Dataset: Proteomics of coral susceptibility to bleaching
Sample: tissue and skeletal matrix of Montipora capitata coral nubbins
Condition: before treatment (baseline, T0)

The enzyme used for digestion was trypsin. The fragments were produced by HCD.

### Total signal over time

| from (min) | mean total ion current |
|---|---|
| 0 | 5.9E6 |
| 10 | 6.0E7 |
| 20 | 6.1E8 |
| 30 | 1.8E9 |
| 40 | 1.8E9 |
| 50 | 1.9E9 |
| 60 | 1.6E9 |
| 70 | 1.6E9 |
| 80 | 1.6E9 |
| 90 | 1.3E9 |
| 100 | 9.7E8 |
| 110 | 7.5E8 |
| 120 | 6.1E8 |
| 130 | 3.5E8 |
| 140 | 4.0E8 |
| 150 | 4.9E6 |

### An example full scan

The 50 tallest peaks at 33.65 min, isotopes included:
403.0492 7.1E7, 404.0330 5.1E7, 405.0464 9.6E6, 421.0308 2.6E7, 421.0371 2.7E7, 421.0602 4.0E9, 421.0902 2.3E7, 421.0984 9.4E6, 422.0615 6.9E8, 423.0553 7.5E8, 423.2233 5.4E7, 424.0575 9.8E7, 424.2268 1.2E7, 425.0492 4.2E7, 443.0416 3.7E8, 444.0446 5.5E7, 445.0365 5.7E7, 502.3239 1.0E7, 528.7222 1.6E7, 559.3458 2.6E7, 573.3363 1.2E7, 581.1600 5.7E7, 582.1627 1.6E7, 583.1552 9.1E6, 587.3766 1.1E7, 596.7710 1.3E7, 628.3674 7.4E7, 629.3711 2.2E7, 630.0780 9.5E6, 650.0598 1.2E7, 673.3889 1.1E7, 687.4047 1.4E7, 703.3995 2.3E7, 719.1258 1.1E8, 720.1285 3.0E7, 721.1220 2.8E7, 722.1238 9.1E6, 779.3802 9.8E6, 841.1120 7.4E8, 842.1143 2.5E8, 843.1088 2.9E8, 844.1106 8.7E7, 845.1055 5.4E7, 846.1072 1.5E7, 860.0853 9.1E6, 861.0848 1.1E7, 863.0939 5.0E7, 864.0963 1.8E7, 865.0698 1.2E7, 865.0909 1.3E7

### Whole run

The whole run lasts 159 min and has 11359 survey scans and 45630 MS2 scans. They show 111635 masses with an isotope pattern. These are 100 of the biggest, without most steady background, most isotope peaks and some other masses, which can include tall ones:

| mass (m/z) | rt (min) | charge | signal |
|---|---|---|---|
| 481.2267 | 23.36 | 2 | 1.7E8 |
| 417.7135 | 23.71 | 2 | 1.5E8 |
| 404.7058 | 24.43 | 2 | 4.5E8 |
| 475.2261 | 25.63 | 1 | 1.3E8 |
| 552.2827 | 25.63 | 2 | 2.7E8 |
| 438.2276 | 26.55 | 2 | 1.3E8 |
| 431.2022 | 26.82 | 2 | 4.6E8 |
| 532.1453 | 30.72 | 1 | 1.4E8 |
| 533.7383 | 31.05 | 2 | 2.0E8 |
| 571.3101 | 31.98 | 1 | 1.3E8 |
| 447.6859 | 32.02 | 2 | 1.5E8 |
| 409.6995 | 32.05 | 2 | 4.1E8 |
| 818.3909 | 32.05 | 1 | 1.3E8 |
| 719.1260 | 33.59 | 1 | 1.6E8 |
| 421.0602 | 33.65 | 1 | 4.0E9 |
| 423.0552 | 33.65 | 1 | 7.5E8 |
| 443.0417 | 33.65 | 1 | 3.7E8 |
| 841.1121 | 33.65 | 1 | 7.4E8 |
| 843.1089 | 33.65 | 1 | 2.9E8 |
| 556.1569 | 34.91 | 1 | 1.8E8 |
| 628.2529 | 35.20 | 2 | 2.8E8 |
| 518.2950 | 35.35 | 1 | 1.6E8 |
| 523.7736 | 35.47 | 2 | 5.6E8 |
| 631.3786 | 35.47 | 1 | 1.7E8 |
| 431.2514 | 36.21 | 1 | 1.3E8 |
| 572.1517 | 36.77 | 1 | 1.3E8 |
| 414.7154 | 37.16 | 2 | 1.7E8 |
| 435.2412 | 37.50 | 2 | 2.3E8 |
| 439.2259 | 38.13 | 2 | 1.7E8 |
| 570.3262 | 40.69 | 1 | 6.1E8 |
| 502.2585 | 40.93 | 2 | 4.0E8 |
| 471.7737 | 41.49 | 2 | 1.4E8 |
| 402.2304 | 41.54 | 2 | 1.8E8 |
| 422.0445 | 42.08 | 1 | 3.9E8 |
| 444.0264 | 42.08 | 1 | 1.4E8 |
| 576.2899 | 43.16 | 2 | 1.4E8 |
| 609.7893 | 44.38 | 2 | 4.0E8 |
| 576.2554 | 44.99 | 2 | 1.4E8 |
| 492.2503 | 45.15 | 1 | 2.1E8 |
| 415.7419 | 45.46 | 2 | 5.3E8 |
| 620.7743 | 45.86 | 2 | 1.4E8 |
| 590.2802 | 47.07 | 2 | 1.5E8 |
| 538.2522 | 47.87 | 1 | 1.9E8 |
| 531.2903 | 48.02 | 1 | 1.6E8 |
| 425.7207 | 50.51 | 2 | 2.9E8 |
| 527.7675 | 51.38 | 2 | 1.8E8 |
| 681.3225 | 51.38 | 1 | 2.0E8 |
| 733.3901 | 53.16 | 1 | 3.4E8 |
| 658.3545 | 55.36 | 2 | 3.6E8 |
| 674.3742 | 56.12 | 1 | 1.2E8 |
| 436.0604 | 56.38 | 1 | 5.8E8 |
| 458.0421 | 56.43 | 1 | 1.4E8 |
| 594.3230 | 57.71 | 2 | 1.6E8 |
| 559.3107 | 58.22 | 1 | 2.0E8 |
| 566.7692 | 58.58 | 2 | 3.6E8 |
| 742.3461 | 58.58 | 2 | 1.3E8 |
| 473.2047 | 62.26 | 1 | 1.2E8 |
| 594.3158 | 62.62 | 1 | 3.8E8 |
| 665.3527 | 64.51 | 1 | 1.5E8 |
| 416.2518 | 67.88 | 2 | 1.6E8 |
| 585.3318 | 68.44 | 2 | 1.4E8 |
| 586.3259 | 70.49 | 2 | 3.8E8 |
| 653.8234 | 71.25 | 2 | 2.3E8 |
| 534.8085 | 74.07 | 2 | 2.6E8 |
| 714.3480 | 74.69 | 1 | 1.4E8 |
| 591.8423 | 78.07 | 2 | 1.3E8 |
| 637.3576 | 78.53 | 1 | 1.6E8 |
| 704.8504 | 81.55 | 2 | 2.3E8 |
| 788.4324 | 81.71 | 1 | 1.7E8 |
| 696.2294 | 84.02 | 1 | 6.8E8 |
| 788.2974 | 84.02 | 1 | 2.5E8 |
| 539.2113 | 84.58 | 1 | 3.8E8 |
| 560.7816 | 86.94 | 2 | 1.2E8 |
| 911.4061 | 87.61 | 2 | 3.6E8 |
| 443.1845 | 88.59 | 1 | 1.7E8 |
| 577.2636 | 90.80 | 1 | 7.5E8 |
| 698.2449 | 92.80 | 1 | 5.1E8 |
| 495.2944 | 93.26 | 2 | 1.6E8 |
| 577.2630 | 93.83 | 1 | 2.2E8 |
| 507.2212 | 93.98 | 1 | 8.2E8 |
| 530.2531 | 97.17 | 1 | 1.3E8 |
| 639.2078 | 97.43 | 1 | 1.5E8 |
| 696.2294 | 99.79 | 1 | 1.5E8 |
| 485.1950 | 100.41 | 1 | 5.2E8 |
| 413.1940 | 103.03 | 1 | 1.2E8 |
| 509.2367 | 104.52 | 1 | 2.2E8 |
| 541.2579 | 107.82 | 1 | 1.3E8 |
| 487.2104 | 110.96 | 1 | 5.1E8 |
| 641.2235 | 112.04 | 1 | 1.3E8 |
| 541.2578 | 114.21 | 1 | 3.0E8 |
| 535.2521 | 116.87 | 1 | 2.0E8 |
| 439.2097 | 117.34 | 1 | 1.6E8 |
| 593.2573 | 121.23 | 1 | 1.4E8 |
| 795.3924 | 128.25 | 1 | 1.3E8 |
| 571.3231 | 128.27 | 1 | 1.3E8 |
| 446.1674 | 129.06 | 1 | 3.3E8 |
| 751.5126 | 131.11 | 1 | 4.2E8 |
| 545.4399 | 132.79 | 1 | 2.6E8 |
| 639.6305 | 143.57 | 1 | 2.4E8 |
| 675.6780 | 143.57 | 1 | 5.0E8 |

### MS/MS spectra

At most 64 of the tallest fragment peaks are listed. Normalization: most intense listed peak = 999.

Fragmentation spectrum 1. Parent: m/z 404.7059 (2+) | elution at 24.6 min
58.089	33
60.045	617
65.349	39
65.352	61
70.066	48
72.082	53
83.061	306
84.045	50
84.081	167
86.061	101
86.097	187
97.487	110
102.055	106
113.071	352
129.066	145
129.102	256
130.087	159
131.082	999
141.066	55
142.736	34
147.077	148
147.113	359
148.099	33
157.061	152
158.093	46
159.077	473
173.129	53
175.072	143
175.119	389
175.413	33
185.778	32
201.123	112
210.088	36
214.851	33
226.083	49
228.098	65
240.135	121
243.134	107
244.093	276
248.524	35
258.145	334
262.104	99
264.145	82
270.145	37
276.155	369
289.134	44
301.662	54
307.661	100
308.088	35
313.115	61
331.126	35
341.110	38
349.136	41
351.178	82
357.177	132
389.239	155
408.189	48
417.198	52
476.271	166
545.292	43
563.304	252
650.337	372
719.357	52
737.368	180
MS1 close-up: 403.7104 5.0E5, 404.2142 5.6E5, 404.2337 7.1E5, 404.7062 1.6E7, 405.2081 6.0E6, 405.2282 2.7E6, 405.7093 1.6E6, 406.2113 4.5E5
Marked peaks: 60.045 imm S, 84.045 imm E-H2O, 84.081 imm K-NH3, 86.097 imm L/I, 102.055 imm E, 129.102 y1-H2O, 130.087 y1-NH3, 131.082 a2, 141.066 b2-H2O, 147.077 SS-CO internal, 147.113 y1, 157.061 SS-H2O internal, 159.077 b2, 173.129 SL-CO internal, 175.072 SS internal, 201.123 SL internal, 228.098 b3-H2O, 243.134 LE internal, 244.093 SSS-H2O internal, 258.145 y2-H2O, 262.104 SSS internal, 276.155 y2, 349.136 SSSS internal, 389.239 y3, 417.198 SSLE internal, 476.271 y4, 545.292 y5-H2O, 563.304 y5, 650.337 y6, 719.357 y7-H2O, 737.368 y7
Assignment: ASSSSLEK
Confidence: 0.99

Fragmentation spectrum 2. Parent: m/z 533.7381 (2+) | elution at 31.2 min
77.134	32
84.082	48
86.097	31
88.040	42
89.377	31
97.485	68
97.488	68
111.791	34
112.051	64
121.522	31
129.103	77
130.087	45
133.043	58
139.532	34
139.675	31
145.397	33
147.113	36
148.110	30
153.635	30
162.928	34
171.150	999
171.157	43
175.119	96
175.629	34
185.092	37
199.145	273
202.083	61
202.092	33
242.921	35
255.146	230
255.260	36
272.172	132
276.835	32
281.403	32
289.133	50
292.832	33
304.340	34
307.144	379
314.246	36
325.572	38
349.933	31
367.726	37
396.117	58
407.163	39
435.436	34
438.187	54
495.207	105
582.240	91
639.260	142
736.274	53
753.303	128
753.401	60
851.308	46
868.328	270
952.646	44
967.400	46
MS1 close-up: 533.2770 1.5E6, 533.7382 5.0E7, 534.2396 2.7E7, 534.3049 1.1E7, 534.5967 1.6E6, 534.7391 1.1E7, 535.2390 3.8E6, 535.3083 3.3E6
Marked peaks: 84.082 imm K-NH3, 88.040 imm D, 129.103 y1-H2O, 130.087 y1-NH3, 133.043 imm C(cam), 147.113 y1, 171.150 a2, 199.145 b2, 202.083 GSG internal, 289.133 y2-H2O, 307.144 y2, 438.187 y3, 495.207 y4, 582.240 y5, 639.260 y6, 736.274 y7-NH3, 753.303 y7, 851.308 y8-NH3, 868.328 y8, 967.400 y9
Assignment: VVDNGSGMC[Carbamidomethyl]K
Confidence: 0.99

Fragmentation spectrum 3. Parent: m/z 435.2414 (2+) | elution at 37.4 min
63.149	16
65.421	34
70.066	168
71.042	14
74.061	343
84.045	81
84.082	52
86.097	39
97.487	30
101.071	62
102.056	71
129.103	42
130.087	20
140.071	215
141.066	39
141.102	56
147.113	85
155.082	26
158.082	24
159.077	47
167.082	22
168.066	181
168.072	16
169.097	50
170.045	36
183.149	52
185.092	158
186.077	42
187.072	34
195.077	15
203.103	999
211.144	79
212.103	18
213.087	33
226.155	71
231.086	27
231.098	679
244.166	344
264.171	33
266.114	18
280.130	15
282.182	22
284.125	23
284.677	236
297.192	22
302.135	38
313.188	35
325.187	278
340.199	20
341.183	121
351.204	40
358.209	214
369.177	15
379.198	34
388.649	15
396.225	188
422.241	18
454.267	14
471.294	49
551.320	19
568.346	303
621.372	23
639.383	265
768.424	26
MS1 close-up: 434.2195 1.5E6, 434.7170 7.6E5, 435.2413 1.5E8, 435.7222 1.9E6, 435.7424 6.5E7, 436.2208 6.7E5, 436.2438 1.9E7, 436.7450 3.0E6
Marked peaks: 70.066 imm P, 74.061 a1, 84.045 imm E-H2O, 84.082 imm K-NH3, 86.097 imm L/I, 102.056 imm E, 129.103 y1-H2O, 130.087 y1-NH3, 141.102 AP-CO internal, 147.113 y1, 169.097 AP internal, 183.149 PL-CO internal, 203.103 a2, 211.144 PL internal, 212.103 NP internal, 213.087 b2-H2O, 226.155 y2-H2O, 231.098 b2, 244.166 y2, 282.182 APL internal, 284.125 b3-H2O, 284.677 y5++, 302.135 b3, 325.187 PLN internal, 340.199 y3-H2O, 341.183 y3-NH3, 358.209 y3, 396.225 APLN internal, 422.241 PLNP internal, 454.267 y4-NH3, 471.294 y4, 551.320 y5-NH3, 568.346 y5, 639.383 y6, 768.424 y7
Assignment: TEAPLNPK
Confidence: 0.99

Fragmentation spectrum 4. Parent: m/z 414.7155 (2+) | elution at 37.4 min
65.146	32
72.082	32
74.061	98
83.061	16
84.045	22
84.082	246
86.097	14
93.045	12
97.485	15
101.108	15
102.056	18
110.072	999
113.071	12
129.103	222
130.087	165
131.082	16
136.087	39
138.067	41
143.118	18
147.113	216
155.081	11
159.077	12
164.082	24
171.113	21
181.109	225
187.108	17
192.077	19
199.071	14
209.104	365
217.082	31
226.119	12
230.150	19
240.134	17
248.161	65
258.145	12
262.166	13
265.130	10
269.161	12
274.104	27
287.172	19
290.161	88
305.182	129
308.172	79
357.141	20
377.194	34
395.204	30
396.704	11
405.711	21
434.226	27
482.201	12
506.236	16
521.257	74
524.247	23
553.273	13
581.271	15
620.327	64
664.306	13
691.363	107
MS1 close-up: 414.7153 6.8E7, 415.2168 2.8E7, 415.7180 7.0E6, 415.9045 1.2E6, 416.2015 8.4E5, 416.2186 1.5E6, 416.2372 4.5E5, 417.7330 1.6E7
Marked peaks: 72.082 imm V, 74.061 imm T, 84.045 imm E-H2O, 84.082 imm K-NH3, 101.108 imm K, 102.056 imm E, 110.072 imm H, 129.103 y1-H2O, 130.087 y1-NH3, 131.082 GT-CO internal, 143.118 AV-CO internal, 147.113 y1, 159.077 GT internal, 171.113 AV internal, 181.109 a2, 187.108 VS internal, 199.071 SE-H2O internal, 209.104 b2, 217.082 SE internal, 230.150 y2-H2O, 240.134 AVS-H2O internal, 248.161 y2, 258.145 AVS internal, 274.104 SEG internal, 287.172 y3-H2O, 290.161 b3-H2O, 305.182 y3, 308.172 b3, 377.194 b4-H2O, 395.204 b4, 405.711 parent-H2O++, 434.226 y4, 506.236 b5-H2O, 521.257 y5, 524.247 b5, 553.273 a6, 581.271 b6, 620.327 y6, 664.306 b7-H2O, 691.363 y7
Assignment: HAVSEGTK
Confidence: 0.99

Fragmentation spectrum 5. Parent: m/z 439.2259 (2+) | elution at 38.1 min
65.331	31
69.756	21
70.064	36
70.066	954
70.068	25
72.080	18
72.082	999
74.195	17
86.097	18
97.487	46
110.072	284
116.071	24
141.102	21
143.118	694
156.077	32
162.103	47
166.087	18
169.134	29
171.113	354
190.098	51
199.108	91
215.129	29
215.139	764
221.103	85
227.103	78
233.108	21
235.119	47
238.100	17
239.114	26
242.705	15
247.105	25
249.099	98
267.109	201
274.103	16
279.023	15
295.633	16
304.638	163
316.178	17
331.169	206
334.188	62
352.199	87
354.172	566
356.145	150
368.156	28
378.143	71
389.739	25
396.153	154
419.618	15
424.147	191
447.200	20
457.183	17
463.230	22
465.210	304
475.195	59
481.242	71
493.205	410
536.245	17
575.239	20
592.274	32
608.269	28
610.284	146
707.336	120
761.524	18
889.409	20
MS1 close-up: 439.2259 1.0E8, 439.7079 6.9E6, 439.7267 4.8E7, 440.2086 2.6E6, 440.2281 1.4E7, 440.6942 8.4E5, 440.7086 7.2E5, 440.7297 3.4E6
Marked peaks: 70.066 imm P, 72.080 imm V, 110.072 imm H, 143.118 a2, 171.113 b2, 199.108 PE-CO internal, 215.139 y2, 227.103 PE internal, 235.119 HP internal, 239.114 EH-CO internal, 249.099 EH-H2O internal, 267.109 EH internal, 334.188 y3-H2O, 352.199 y3, 354.172 y6++, 356.145 PEE internal, 378.143 EEH-H2O internal, 396.153 EEH internal, 463.230 y4-H2O, 481.242 y4, 493.205 PEEH internal, 592.274 y5-H2O, 610.284 y5, 707.336 y6
Assignment: VAPEEHPV
Confidence: 0.99

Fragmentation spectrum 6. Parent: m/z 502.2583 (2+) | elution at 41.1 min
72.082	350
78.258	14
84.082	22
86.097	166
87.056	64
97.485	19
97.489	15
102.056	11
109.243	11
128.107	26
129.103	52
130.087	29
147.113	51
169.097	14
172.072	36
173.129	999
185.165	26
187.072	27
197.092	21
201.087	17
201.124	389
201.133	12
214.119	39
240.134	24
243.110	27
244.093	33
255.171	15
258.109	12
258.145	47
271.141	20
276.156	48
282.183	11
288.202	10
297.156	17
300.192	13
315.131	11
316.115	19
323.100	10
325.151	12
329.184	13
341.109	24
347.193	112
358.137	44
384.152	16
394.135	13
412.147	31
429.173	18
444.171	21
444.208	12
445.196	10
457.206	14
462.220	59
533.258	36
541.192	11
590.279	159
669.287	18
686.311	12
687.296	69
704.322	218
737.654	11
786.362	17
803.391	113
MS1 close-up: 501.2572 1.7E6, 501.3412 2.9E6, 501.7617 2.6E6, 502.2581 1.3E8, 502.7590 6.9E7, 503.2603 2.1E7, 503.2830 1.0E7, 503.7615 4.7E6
Marked peaks: 72.082 imm V, 84.082 imm K-NH3, 86.097 imm L/I, 87.056 imm N, 102.056 imm E, 129.103 y1-H2O, 130.087 y1-NH3, 147.113 y1, 172.072 NG internal, 173.129 a2, 187.072 AD internal, 201.087 AE internal, 201.124 b2, 214.119 VN internal, 243.110 NGA internal, 244.093 GAD internal, 258.109 ADA internal, 258.145 y2-H2O, 271.141 VNG internal, 276.156 y2, 282.183 b3-H2O, 300.192 b3, 315.131 GADA internal, 316.115 DAE internal, 329.184 y3-H2O, 347.193 y3, 358.137 NGAD internal, 444.208 y4-H2O, 445.196 y4-NH3, 462.220 y4, 533.258 y5, 590.279 y6, 686.311 y7-H2O, 687.296 y7-NH3, 704.322 y7, 786.362 y8-NH3, 803.391 y8
Assignment: SLVNGADAEK
Confidence: 0.99

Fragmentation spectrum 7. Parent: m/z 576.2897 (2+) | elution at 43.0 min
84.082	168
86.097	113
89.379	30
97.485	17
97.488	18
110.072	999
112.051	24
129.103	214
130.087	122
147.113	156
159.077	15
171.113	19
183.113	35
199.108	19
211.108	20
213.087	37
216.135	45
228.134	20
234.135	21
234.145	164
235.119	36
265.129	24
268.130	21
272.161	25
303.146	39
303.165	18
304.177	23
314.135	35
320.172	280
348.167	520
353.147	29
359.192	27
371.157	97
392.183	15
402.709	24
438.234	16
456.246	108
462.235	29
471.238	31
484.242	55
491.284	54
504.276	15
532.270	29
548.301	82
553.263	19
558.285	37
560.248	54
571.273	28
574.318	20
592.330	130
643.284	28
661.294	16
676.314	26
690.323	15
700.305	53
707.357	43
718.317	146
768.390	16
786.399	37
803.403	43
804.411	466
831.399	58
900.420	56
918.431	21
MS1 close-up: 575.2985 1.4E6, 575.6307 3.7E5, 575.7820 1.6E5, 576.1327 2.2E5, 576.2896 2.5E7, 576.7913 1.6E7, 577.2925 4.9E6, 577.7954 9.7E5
Marked peaks: 84.082 imm K-NH3, 86.097 imm L/I, 110.072 imm H, 129.103 y1-H2O, 130.087 y1-NH3, 147.113 y1, 159.077 TG internal, 171.113 GI internal, 183.113 a2, 211.108 b2, 213.087 PD internal, 216.135 y2-H2O, 234.145 y2, 235.119 HP internal, 272.161 TGI internal, 303.165 y3-H2O, 314.135 PDT internal, 320.172 a3, 348.167 b3, 359.192 TGIS internal, 371.157 PDTG internal, 402.709 y8++, 462.235 y9-H2O++, 471.238 y9++, 484.242 PDTGI internal, 491.284 y5, 560.248 b5, 571.273 PDTGIS internal, 574.318 y6-H2O, 592.330 y6, 643.284 b6-H2O, 661.294 b6, 690.323 a7, 700.305 b7-H2O, 707.357 y7, 718.317 b7, 786.399 y8-H2O, 803.403 a8, 804.411 y8, 831.399 b8, 900.420 b9-H2O, 918.431 b9
Assignment: [Gln->pyro-Glu]-QVHPDTGISSK
Confidence: 0.99

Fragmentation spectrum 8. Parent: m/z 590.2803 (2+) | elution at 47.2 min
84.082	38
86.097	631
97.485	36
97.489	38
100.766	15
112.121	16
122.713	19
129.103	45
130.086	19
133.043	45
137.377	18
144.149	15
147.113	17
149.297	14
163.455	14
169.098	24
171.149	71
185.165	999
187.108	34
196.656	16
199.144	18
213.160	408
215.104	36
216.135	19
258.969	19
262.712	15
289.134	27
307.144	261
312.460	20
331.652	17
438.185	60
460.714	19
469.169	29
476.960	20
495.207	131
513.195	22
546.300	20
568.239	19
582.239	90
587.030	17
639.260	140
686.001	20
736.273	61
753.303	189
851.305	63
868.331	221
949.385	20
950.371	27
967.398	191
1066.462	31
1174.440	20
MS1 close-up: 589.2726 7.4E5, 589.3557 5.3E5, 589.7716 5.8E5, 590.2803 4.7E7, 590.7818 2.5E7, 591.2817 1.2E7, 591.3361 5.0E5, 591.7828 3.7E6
Against scan 2, the neutral mass is about 113.08 Da heavier. Recurring here: that scan's y2, y3, y4, y5, y6, y7, y8 and y9.
Marked peaks: 84.082 imm K-NH3, 86.097 imm L/I, 129.103 y1-H2O, 130.086 y1-NH3, 133.043 imm C(cam), 147.113 y1, 171.149 VV-CO internal, 185.165 a2, 187.108 VD-CO internal, 199.144 VV internal, 213.160 b2, 215.104 VD internal, 289.134 y2-H2O, 307.144 y2, 438.185 y3, 495.207 y4, 582.239 y5, 639.260 y6, 736.273 y7-NH3, 753.303 y7, 851.305 y8-NH3, 868.331 y8, 949.385 y9-H2O, 950.371 y9-NH3, 967.398 y9, 1066.462 y10
Assignment: LVVDNGSGMC[Carbamidomethyl]K
Confidence: 0.65
Close rivals: IVVDNGSGMC[Carbamidomethyl]K [0.35]
Leucine and isoleucine cannot be told apart here.

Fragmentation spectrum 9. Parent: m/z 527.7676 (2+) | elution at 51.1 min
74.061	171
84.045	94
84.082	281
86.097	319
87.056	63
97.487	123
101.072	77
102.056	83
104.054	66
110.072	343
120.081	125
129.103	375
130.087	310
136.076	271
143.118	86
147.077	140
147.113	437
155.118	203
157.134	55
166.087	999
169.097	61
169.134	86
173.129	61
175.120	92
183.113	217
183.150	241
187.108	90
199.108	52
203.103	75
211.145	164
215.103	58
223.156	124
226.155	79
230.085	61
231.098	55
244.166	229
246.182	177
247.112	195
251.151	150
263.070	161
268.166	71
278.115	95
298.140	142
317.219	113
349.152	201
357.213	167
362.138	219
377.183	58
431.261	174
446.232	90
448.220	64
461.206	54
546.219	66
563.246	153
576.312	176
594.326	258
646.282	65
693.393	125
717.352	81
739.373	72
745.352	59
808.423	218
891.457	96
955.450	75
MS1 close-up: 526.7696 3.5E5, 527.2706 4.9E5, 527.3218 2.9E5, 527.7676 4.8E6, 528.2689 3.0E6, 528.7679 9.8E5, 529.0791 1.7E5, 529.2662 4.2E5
Marked peaks: 84.082 imm K-NH3, 87.056 imm N, 104.054 imm M, 129.103 y1-H2O, 130.087 y1-NH3, 136.076 imm Y, 147.113 y1, 183.113 b2-CH4SO, 246.182 y2, 247.112 b2, 298.140 b3-CH4SO, 317.219 y3, 349.152 YNA internal, 362.138 b3, 377.183 VYN internal, 431.261 y4, 448.220 VYNA internal, 461.206 b4, 594.326 y5, 693.393 y6, 745.352 b7-CH4SO, 808.423 y7, 891.457 y8-CH4SO, 955.450 y8
Assignment: VM[Oxidation]DVYNAVK
Confidence: 0.99

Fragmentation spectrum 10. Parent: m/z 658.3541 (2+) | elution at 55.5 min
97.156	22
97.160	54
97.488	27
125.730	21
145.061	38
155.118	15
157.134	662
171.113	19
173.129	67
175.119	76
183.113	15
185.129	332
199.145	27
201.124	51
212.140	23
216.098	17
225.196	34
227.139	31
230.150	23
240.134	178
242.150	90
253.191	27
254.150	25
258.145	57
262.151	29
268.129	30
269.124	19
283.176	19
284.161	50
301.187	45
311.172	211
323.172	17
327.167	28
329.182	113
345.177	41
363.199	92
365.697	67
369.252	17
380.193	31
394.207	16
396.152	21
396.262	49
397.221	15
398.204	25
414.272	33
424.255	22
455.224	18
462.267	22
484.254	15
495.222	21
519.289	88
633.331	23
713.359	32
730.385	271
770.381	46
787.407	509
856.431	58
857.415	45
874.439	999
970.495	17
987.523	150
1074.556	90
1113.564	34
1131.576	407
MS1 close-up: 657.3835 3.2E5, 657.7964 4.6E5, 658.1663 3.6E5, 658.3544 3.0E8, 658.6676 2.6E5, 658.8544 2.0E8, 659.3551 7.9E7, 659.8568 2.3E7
Marked peaks: 145.061 GS internal, 157.134 a2, 171.113 IG internal, 173.129 SI-CO internal, 175.119 y1, 183.113 SI-H2O internal, 185.129 b2, 201.124 SI internal, 240.134 IGS-H2O internal, 242.150 b3, 258.145 IGS internal, 262.151 y2, 269.124 GPN internal, 301.187 a4, 311.172 b4-H2O, 329.182 b4, 345.177 GSIS internal, 363.199 y3, 365.697 y7++, 394.207 y8++, 424.255 b5-H2O, 462.267 y4, 519.289 y5, 633.331 y6, 713.359 y7-NH3, 730.385 y7, 770.381 y8-NH3, 787.407 y8, 856.431 y9-H2O, 857.415 y9-NH3, 874.439 y9, 970.495 y10-NH3, 987.523 y10, 1074.556 y11, 1113.564 y12-H2O, 1131.576 y12
Assignment: AIGSISGPNGVTSR
Confidence: 0.99

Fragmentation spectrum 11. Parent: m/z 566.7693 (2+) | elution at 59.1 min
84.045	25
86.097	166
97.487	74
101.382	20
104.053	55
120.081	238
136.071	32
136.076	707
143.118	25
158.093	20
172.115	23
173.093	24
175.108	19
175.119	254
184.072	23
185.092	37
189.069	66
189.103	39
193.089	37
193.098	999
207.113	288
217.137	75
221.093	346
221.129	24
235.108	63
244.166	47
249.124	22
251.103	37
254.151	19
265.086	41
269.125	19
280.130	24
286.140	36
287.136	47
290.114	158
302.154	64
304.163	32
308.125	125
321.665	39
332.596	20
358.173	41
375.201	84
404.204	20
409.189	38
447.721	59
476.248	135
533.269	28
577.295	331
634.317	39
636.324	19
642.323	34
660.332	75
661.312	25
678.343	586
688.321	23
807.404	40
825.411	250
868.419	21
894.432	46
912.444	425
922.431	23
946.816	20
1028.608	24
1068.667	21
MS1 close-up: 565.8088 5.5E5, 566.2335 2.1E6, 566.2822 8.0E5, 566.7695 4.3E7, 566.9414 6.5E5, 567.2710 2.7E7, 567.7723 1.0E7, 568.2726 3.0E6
Marked peaks: 84.045 imm E-H2O, 120.081 imm F, 136.076 imm Y, 158.093 y1-NH3, 173.093 TA internal, 175.119 y1, 193.098 a2, 207.113 SF-CO internal, 221.093 b2, 221.129 FT-CO internal, 235.108 SF internal, 249.124 FT internal, 251.103 YS internal, 280.130 a3, 287.136 y2-NH3, 290.114 b3-H2O, 304.163 y2, 308.125 b3, 358.173 y3-NH3, 375.201 y3, 404.204 y7-H2O++, 447.721 y8-H2O++, 476.248 y4, 577.295 y5, 660.332 y6-H2O, 661.312 y6-NH3, 678.343 y6, 807.404 y7-H2O, 825.411 y7, 894.432 y8-H2O, 912.444 y8
Assignment: GYSFTTTAER
Confidence: 0.99

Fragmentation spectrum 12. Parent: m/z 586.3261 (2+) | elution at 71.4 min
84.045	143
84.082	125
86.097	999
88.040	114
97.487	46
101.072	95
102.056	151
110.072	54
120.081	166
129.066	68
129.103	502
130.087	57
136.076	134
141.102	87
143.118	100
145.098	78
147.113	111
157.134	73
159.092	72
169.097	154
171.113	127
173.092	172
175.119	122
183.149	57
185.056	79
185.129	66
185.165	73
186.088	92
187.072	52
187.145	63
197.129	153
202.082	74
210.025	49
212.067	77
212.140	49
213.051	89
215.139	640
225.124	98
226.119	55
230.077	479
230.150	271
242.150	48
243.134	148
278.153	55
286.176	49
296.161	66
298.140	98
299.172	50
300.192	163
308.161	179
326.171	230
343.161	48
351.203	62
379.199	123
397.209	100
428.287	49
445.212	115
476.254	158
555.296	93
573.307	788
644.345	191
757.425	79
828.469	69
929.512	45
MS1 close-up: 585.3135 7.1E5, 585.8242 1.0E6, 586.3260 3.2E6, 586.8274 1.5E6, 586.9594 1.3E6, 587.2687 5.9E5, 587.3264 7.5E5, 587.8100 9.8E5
Marked peaks: 84.045 imm E-H2O, 84.082 imm K-NH3, 86.097 imm L/I, 102.056 a1, 129.103 y1-H2O, 130.087 y1-NH3, 141.102 AP-CO internal, 145.098 TA-CO internal, 147.113 y1, 157.134 AL-CO internal, 169.097 AP internal, 173.092 TA internal, 185.129 AL internal, 215.139 a2, 225.124 b2-H2O, 243.134 b2, 278.153 y2, 286.176 ITA internal, 296.161 PPT internal, 326.171 b3-H2O, 379.199 y3, 397.209 b4-H2O, 476.254 y4, 555.296 y5-H2O, 573.307 y5, 644.345 y6, 757.425 y7, 828.469 y8, 929.512 y9
Assignment: EITALAPPTMK
Confidence: 0.99

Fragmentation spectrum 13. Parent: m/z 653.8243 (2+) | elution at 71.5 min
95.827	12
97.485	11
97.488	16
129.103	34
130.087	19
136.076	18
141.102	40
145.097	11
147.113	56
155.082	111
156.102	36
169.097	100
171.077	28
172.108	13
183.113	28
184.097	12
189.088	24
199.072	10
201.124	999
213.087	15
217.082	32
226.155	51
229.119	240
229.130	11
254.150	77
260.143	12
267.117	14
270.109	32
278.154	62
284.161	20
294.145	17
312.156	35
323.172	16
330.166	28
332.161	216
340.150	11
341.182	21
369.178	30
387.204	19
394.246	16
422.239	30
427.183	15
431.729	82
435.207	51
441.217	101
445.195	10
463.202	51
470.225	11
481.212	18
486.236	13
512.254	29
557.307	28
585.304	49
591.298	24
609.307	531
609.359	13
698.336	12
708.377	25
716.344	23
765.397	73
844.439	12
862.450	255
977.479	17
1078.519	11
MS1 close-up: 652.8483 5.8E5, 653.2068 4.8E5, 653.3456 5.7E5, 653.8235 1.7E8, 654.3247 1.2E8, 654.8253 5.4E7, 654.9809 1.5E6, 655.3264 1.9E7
Marked peaks: 129.103 y1-H2O, 130.087 y1-NH3, 136.076 imm Y, 141.102 PA-CO internal, 147.113 y1, 155.082 PG internal, 169.097 PA internal, 189.088 TD-CO internal, 199.072 TD-H2O internal, 201.124 a2, 213.087 DP internal, 217.082 TD internal, 229.119 b2, 254.150 PGV internal, 260.143 y2-H2O, 270.109 DPG internal, 278.154 y2, 312.156 b3-H2O, 330.166 b3, 332.161 PAY internal, 369.178 DPGV internal, 422.239 PGVPA internal, 427.183 b4-H2O, 431.729 y8++, 441.217 y3, 445.195 b4, 463.202 PAYM internal, 512.254 y4, 585.304 PGVPAY internal, 609.307 y5, 698.336 b7, 708.377 y6, 765.397 y7, 862.450 y8, 977.479 y9, 1078.519 y10
Assignment: DITDPGVPAYMK
Confidence: 0.99

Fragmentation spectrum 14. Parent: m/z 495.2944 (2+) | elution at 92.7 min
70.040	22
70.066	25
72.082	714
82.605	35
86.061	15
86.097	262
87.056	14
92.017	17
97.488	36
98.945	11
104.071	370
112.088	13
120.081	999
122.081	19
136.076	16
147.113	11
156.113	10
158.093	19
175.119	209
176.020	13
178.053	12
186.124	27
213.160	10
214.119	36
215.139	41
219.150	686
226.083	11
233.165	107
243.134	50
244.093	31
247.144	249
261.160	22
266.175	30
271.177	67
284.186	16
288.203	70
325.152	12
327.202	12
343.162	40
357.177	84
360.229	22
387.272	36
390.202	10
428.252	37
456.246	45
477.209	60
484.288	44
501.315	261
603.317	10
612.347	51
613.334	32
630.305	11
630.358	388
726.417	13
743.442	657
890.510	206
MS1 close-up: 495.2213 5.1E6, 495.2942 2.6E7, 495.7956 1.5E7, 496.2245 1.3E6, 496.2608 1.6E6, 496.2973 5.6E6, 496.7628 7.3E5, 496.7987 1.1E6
Marked peaks: 72.082 imm V, 86.097 imm L/I, 87.056 imm N, 112.088 imm R-NH3, 120.081 imm F, 158.093 y1-NH3, 175.119 y1, 186.124 NV-CO internal, 213.160 VI internal, 214.119 NV internal, 215.139 LE-CO internal, 219.150 a2, 226.083 EN-H2O internal, 233.165 FL-CO internal, 243.134 LE internal, 244.093 EN internal, 247.144 b2, 261.160 FL internal, 271.177 y2-NH3, 288.203 y2, 325.152 ENV-H2O internal, 327.202 NVI internal, 343.162 ENV internal, 357.177 LEN internal, 360.229 b3, 387.272 y3, 390.202 FLE internal, 456.246 LENV internal, 484.288 y4-NH3, 501.315 y4, 603.317 b5, 612.347 y5-H2O, 613.334 y5-NH3, 630.358 y5, 726.417 y6-NH3, 743.442 y6, 890.510 y7
Assignment: VFLENVIR
Confidence: 0.99

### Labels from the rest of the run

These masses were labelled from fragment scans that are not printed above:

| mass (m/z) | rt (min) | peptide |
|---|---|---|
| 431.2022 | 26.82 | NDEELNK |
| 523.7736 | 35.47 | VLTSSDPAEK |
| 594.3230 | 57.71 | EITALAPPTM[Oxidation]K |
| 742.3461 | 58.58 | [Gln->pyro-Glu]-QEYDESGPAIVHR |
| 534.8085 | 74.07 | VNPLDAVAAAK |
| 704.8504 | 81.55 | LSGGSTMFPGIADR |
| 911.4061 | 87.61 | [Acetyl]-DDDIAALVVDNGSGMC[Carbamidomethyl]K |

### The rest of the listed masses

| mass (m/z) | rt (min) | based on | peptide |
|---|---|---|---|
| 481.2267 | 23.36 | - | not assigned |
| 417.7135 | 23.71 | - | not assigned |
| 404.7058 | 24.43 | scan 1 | ASSSSLEK |
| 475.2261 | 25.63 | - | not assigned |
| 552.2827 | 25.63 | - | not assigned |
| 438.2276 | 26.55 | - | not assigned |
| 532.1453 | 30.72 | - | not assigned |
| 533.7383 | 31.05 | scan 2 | VVDNGSGMC[Carbamidomethyl]K |
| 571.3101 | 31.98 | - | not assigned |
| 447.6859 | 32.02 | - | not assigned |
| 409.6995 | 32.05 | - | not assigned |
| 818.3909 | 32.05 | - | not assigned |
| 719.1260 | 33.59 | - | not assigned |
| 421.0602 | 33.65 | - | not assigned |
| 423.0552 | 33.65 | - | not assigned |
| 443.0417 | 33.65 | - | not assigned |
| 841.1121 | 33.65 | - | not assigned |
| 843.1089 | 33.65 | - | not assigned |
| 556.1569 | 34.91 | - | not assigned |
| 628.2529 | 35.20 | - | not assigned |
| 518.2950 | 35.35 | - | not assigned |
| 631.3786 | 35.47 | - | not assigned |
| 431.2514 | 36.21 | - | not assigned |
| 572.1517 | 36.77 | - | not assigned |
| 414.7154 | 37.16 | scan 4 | HAVSEGTK |
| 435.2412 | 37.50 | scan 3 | TEAPLNPK |
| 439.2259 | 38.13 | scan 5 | VAPEEHPV |
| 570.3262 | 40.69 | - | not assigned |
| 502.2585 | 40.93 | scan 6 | SLVNGADAEK |
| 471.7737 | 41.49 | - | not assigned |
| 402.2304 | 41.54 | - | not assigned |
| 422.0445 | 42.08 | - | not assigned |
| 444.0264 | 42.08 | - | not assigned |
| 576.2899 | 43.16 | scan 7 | [Gln->pyro-Glu]-QVHPDTGISSK |
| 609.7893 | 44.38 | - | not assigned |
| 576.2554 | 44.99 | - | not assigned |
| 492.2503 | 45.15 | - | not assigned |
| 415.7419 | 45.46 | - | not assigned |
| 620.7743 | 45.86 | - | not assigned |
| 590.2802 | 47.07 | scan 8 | LVVDNGSGMC[Carbamidomethyl]K (I or L uncertain) |
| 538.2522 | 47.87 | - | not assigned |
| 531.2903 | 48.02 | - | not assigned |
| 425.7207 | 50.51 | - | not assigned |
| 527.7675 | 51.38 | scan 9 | VM[Oxidation]DVYNAVK |
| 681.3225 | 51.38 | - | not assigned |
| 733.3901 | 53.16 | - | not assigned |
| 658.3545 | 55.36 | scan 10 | AIGSISGPNGVTSR |
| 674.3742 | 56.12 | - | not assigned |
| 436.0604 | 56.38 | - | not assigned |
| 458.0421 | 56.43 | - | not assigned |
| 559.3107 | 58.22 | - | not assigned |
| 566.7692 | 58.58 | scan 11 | GYSFTTTAER |
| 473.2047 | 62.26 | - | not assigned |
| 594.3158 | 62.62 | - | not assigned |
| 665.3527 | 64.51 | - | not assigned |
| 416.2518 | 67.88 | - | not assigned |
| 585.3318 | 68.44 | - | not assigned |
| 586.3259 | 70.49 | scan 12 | EITALAPPTMK |
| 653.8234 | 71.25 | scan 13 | DITDPGVPAYMK |
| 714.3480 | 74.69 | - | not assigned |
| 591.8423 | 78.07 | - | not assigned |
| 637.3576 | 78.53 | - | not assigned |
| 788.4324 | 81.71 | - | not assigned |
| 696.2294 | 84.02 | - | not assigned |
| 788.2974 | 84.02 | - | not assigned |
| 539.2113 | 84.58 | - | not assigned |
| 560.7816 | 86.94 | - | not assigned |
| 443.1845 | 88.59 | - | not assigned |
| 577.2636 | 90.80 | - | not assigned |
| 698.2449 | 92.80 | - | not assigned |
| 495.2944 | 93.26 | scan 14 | VFLENVIR |
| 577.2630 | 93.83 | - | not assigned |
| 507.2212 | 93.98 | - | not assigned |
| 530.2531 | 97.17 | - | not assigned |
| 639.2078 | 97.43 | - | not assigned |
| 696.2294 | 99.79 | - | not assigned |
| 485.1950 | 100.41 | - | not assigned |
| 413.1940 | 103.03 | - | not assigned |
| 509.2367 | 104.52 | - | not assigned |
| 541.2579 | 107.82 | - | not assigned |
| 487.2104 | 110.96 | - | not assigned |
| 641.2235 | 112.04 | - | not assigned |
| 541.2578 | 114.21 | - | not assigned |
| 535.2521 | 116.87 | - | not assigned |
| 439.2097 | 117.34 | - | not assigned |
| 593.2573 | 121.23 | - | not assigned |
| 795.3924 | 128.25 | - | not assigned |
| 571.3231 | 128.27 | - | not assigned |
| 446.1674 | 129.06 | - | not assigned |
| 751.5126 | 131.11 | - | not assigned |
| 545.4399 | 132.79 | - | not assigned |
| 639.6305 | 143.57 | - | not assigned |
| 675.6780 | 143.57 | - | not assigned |